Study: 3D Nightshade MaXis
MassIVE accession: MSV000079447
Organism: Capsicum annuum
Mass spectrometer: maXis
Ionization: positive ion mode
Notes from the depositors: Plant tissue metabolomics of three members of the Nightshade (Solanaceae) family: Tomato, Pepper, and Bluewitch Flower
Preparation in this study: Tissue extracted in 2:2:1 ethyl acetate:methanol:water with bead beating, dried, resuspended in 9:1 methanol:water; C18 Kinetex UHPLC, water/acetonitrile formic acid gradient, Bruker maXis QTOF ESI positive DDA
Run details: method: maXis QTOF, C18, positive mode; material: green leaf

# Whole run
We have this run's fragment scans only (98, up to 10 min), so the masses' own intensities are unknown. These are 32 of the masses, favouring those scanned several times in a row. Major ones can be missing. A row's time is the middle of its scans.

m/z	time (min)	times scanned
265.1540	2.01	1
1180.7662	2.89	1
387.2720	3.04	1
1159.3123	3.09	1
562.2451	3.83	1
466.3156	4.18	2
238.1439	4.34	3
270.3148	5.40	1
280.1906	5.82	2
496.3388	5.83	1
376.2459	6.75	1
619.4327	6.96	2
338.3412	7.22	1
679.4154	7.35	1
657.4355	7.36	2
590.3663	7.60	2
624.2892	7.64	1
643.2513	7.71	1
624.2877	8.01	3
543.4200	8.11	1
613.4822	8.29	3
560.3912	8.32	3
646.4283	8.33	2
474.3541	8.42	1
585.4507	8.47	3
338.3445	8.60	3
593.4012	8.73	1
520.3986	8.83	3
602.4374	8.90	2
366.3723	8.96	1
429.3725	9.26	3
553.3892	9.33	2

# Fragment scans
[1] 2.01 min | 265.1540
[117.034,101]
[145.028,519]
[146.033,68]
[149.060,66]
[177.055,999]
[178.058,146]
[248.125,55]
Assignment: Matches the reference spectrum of Feruloylputrescine. Formula C14H20N2O3, ion [M+H]+, structure COc1cc(C=CC(=O)NCCCCN)ccc1O. Class: Phenylpropanoids and polyketides / Cinnamic acids and derivatives.
Peak formulas, by exact mass: 117.034: C8H5O+; 145.028: C9H5O2+; 149.060: C9H9O2+; 177.055: C10H9O3+ feruloyl acylium

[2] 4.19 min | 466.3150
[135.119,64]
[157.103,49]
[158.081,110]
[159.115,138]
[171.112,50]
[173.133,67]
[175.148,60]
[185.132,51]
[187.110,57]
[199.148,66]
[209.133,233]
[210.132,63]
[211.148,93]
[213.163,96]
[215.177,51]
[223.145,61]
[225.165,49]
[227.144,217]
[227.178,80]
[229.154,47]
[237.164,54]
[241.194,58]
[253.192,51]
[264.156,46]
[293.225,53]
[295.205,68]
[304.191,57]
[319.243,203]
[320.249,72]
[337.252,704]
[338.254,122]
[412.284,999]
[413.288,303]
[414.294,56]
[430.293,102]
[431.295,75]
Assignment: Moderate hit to glycocholic acid, CC(CCC(=O)NCC(=O)O)C1CCC2C3C(O)CC4CC(O)CCC4(C)C3CC(O)C12C; C26H43NO6 as [M+H]+. The formula is firmer than the structure. Compound class: Lipids and lipid-like molecules / Steroids and steroid derivatives.
Peak formulas, by exact mass: 158.081: C7H12NO3+; 173.133: C13H17+; 175.148: C13H19+; 185.132: C14H17+; 199.148: C15H19+; 209.133: C16H17+; 210.132: C8H20NO5+; 211.148: C16H19+; 213.163: C16H21+; 225.165: C17H21+; 227.144: C16H19O+; 227.178: C17H23+; 241.194: C18H25+; 319.243: C24H31+; 337.252: C24H33O+; 412.284: C26H38NO3+ loss of 3 H2O; 430.293: C26H40NO4+ loss of 2 H2O

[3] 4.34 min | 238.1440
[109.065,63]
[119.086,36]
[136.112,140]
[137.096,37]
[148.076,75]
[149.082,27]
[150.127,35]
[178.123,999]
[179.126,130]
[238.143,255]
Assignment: Ion C13H20NO3+, likely [M+H]+ of C13H19NO3; structure open.
Peak formulas, by exact mass: 109.065: C7H9O+; 136.112: C9H14N+; 148.076: C9H10NO+ loss of C4H10O2; 178.123: C11H16NO+ loss of C2H4O2; 238.143: C13H20NO3+ precursor

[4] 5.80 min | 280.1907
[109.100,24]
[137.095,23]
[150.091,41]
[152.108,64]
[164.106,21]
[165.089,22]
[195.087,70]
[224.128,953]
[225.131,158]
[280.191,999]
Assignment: Ion C16H26NO3+, likely [M+H]+ of C16H25NO3; structure open.
Peak formulas, by exact mass: 150.091: C9H12NO+; 152.108: C9H14NO+; 224.128: C12H18NO3+ loss of C4H8; 280.191: C16H26NO3+ precursor

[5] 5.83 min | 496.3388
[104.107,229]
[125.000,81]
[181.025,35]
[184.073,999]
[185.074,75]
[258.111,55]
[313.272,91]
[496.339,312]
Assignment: Fragments are those of a lysophosphatidylcholine. Mass fits LPC 16:0, C24H50NO7P, as [M+H]+.
Peak formulas, by exact mass: 104.107: C5H14NO+; 125.000: C2H6O4P+; 184.073: C5H15NO4P+; 313.272: C19H37O3+; 496.339: C24H51NO7P+ precursor

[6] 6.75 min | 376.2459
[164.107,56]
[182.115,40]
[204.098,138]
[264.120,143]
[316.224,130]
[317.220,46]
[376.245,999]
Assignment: Ion C20H35NNaO4+, likely [M+Na]+ of C20H35NO4; structure open.
Peak formulas, by exact mass: 164.107: C10H14NO+; 182.115: C8H17NNaO2+; 204.098: C10H15NNaO2+; 264.120: C12H19NNaO4+; 316.224: C18H31NNaO2+ loss of C2H4O2; 376.245: C20H35NNaO4+ precursor

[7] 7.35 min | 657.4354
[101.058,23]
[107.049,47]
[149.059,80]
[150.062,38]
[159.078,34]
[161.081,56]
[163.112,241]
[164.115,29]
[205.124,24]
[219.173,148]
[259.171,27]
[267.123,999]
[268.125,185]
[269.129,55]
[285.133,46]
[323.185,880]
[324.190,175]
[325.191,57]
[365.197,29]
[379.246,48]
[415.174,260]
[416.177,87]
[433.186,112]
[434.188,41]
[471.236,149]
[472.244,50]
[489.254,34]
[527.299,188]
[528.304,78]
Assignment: Tentatively CC(C)(C)c1cc(CCC(=O)OCC(CO)(CO)COC(=O)CCc2cc(C(C)(C)C)c(O)c(C(C)(C)C)c2)cc(C(C)(C)C)c1O (C39H60O8, [M+H]+). Likely class: Benzene and substituted derivatives.
Peak formulas, by exact mass: 107.049: C7H7O+; 149.059: C9H9O2+; 161.081: C7H13O4+; 163.112: C11H15O+; 219.173: C15H23O+; 267.123: C14H19O5+; 285.133: C14H21O6+; 323.185: C18H27O5+; 379.246: C22H35O5+; 415.174: C23H27O7+; 433.186: C23H29O8+; 471.236: C27H35O7+; 527.299: C31H43O7+
Possible structures for C39H60O8 [M+H]+ (probability): CC(C)(C)c1cc(CCC(=O)OCC(CO)(CO)COC(=O)CCc2cc(C(C)(C)C)c(O)c(C(C)(C)C)c2)cc(C(C)(C)C)c1O 65%; CC(C)(C)c1cc(CCC(=O)OCC(C)(COC(=O)CCc2cc(C(C)(C)C)c(O)c(C(C)(C)C)c2)C(O)O)cc(C(C)(C)C)c1O 7%; none of these 28%

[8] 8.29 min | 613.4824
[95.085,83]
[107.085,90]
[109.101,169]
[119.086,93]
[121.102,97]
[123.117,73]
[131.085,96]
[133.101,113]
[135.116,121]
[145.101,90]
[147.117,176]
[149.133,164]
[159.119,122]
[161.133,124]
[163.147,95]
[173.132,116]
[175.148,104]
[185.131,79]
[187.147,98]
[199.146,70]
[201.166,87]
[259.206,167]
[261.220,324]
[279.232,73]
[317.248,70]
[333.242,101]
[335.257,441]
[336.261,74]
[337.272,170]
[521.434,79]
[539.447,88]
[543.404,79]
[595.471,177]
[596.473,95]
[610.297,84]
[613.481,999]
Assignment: Ion C39H65O5+, likely [M+H]+ of C39H64O5; structure open. Likely class: Glycerolipids.
Peak formulas, by exact mass: 95.085: C7H11+; 107.085: C8H11+; 109.101: C8H13+; 119.086: C9H11+; 121.102: C9H13+; 123.117: C9H15+; 131.085: C10H11+; 133.101: C10H13+; 135.116: C10H15+; 145.101: C11H13+; 147.117: C11H15+; 149.133: C11H17+; 161.133: C12H17+; 163.147: C12H19+; 173.132: C13H17+; 175.148: C13H19+; 185.131: C14H17+; 187.147: C14H19+; 259.206: C18H27O+; 261.220: C18H29O+; 279.232: C18H31O2+; 317.248: C21H33O2+; 333.242: C21H33O3+; 335.257: C21H35O3+; 337.272: C21H37O3+; 521.434: C36H57O2+ loss of C3H8O3; 539.447: C36H59O3+ loss of C3H6O2; 543.404: C34H55O5+ loss of C5H10; 595.471: C39H63O4+ loss of H2O; 613.481: C39H65O5+ precursor

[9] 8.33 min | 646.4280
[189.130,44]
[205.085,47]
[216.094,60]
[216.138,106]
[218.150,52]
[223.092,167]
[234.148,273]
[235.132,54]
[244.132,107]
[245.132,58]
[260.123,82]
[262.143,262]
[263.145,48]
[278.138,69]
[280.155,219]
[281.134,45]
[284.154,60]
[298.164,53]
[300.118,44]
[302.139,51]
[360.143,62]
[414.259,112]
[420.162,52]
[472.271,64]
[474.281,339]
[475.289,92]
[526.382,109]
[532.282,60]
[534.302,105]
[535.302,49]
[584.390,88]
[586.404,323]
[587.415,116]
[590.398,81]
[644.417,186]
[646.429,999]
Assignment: Ion C35H61NNaO8+, likely [M+Na]+ of C35H61NO8; structure open. A better scan would help confirm this.
Peak formulas, by exact mass: 205.085: C12H13O3+; 216.138: C14H18NO+; 218.150: C12H21NNaO+; 278.138: C15H20NO4+; 280.155: C15H22NO4+; 302.139: C17H20NO4+; 360.143: C17H23NNaO6+; 414.259: C23H37NNaO4+; 420.162: C19H27NNaO8+; 474.281: C25H41NNaO6+; 534.302: C27H45NNaO8+; 586.404: C33H57NNaO6+ loss of C2H4O2; 590.398: C32H57NNaO7+ loss of C3H4O; 646.429: C35H61NNaO8+ precursor

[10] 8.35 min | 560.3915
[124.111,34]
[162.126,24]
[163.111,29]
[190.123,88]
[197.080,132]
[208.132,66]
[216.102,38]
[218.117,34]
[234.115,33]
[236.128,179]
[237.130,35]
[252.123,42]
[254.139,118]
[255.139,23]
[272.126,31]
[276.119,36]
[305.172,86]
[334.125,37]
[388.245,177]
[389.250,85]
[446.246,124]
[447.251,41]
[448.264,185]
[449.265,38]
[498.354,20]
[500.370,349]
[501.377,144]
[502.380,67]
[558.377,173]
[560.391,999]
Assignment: Ion C31H55NNaO6+, likely [M+Na]+ of C31H55NO6; structure open.
Peak formulas, by exact mass: 124.111: C8H14N+; 162.126: C9H17NNa+; 163.111: C11H15O+; 190.123: C12H16NO+; 197.080: C10H13O4+; 216.102: C13H14NO2+; 218.117: C13H16NO2+; 252.123: C13H18NO4+; 254.139: C13H20NO4+; 255.139: C17H19O2+; 276.119: C13H19NNaO4+; 334.125: C15H21NNaO6+; 388.245: C21H35NNaO4+; 448.264: C23H39NNaO6+; 500.370: C29H51NNaO4+ loss of C2H4O2; 560.391: C31H55NNaO6+ precursor

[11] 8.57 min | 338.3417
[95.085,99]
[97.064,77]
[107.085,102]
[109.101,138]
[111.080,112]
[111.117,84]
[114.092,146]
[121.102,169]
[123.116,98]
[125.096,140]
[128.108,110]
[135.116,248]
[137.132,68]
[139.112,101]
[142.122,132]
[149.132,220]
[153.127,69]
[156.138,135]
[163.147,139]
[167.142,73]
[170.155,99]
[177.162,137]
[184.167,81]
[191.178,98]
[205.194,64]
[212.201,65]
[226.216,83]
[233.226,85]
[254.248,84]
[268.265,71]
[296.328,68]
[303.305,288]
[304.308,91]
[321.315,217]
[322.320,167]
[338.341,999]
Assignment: Lipid FA 22:1 amide (C22H43NO, [M+H]+); chains and positions are not fixed.
Peak formulas, by exact mass: 95.085: C7H11+; 97.064: C6H9O+; 107.085: C8H11+; 109.101: C8H13+; 111.080: C7H11O+; 111.117: C8H15+; 114.092: C6H12NO+; 121.102: C9H13+; 123.116: C9H15+; 125.096: C8H13O+; 128.108: C7H14NO+; 135.116: C10H15+; 137.132: C10H17+; 139.112: C9H15O+; 142.122: C8H16NO+; 149.132: C11H17+; 153.127: C10H17O+; 156.138: C9H18NO+; 163.147: C12H19+; 167.142: C11H19O+; 170.155: C10H20NO+; 212.201: C13H26NO+; 226.216: C14H28NO+; 254.248: C16H32NO+ loss of C6H12; 268.265: C17H34NO+ loss of C5H10; 303.305: C22H39+ loss of H2O + NH3; 321.315: C22H41O+ loss of NH3; 338.341: C22H44NO+ precursor

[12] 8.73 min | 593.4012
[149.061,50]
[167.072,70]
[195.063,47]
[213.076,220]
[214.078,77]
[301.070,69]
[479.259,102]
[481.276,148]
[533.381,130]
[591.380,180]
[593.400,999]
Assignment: Tentatively tris(2-ethylhexyl) 2-acetyloxypropane-1,2,3-tricarboxylate, CCCCC(CC)COC(=O)CC(CC(=O)OCC(CC)CCCC)(OC(C)=O)C(=O)OCC(CC)CCCC (C32H58O8, [M+Na]+). Likely class: Carboxylic acids and derivatives.
Peak formulas, by exact mass: 195.063: C8H12NaO4+; 213.076: C10H13O5+; 479.259: C24H40NaO8+; 481.276: C24H42NaO8+; 533.381: C30H54NaO6+ loss of C2H4O2; 593.400: C32H58NaO8+ precursor
Possible structures for C32H58O8 [M+Na]+ (probability): tris(2-ethylhexyl) 2-acetyloxypropane-1,2,3-tricarboxylate, CCCCC(CC)COC(=O)CC(CC(=O)OCC(CC)CCCC)(OC(C)=O)C(=O)OCC(CC)CCCC 55%; CC(=O)OC(CC(=O)OCCCCCC(C)C)(CC(=O)OCCCCCC(C)C)C(=O)OCCCCCC(C)C 6%; none of these 39%

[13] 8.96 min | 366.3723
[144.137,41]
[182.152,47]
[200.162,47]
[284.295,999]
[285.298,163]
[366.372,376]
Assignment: [M+H]+ of C24H47NO; probably N-cyclohexyloctadecanamide, CCCCCCCCCCCCCCCCCC(=O)NC1CCCCC1 or a near isomer. Likely class: Fatty Acyls.
Peak formulas, by exact mass: 144.137: C8H18NO+; 284.295: C18H38NO+ loss of C6H10; 366.372: C24H48NO+ precursor

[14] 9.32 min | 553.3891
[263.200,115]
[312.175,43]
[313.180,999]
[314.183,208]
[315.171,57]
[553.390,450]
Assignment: Ion C30H58NaO5S+, likely [M+Na]+ of C30H58O5S; structure open.
Peak formulas, by exact mass: 313.180: C15H30NaO3S+; 553.390: C30H58NaO5S+ precursor
Possible structures for C30H58O5S [M+Na]+ (probability): Didodecyl 3,3'-sulphinylbispropionate, CCCCCCCCCCCCOC(=O)CC[S+]([O-])CCC(=O)OCCCCCCCCCCCC 37%; none of these 63%

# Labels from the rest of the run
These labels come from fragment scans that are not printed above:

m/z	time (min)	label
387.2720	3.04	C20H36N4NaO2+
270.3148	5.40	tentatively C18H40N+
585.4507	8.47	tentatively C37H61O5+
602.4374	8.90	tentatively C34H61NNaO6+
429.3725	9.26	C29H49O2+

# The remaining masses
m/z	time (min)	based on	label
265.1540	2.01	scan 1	putatively Feruloylputrescine, C14H20N2O3 [M+H]+
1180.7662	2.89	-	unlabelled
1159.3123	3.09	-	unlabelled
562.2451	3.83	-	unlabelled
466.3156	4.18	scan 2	tentatively glycocholic acid or an isomer, C26H43NO6 [M+H]+
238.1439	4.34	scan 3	probably C13H19NO3 [M+H]+
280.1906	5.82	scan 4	probably C16H25NO3 [M+H]+
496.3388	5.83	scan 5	LPC 16:0, C24H50NO7P [M+H]+
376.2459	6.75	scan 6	probably C20H35NO4 [M+Na]+
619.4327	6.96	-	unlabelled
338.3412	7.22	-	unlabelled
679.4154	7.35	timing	probably [M+Na]+ of the molecule that gives 657.4355 (C39H60O8), usually a lab contaminant
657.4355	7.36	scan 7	tentatively CC(C)(C)c1cc(CCC(=O)OCC(CO)(CO)COC(=O)CCc2cc(C(C)(C)C)c(O)c(C(C)(C)C)c2)cc(C(C)(C)C)c1O, C39H60O8 [M+H]+, usually a lab contaminant
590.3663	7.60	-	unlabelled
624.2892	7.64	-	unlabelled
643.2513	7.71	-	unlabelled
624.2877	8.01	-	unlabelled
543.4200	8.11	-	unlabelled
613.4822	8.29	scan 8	probably C39H64O5 [M+H]+
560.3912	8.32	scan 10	probably C31H55NO6 [M+Na]+
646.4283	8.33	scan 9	probably C35H61NO8 [M+Na]+
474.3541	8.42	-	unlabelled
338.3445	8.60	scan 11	FA 22:1 amide, C22H43NO [M+H]+, usually a lab contaminant
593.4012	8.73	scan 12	tentatively tris(2-ethylhexyl) 2-acetyloxypropane-1,2,3-tricarboxylate, C32H58O8 [M+Na]+, usually a lab contaminant
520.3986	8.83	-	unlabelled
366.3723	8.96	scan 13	likely N-cyclohexyloctadecanamide or an isomer, C24H47NO [M+H]+, usually a lab contaminant
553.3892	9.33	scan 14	probably C30H58O5S [M+Na]+

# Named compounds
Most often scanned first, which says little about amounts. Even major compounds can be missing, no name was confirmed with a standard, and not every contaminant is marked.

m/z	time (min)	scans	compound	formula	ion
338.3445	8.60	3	FA 22:1 amide, usually a lab contaminant	C22H43NO	[M+H]+
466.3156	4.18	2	tentatively glycocholic acid or an isomer	C26H43NO6	[M+H]+
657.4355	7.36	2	tentatively CC(C)(C)c1cc(CCC(=O)OCC(CO)(CO)COC(=O)CCc2cc(C(C)(C)C)c(O)c(C(C)(C)C)c2)cc(C(C)(C)C)c1O, usually a lab contaminant	C39H60O8	[M+H]+
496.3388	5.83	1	LPC 16:0	C24H50NO7P	[M+H]+
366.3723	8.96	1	likely N-cyclohexyloctadecanamide or an isomer, usually a lab contaminant	C24H47NO	[M+H]+
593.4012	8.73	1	tentatively tris(2-ethylhexyl) 2-acetyloxypropane-1,2,3-tricarboxylate, usually a lab contaminant	C32H58O8	[M+Na]+
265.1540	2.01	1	putatively Feruloylputrescine	C14H20N2O3	[M+H]+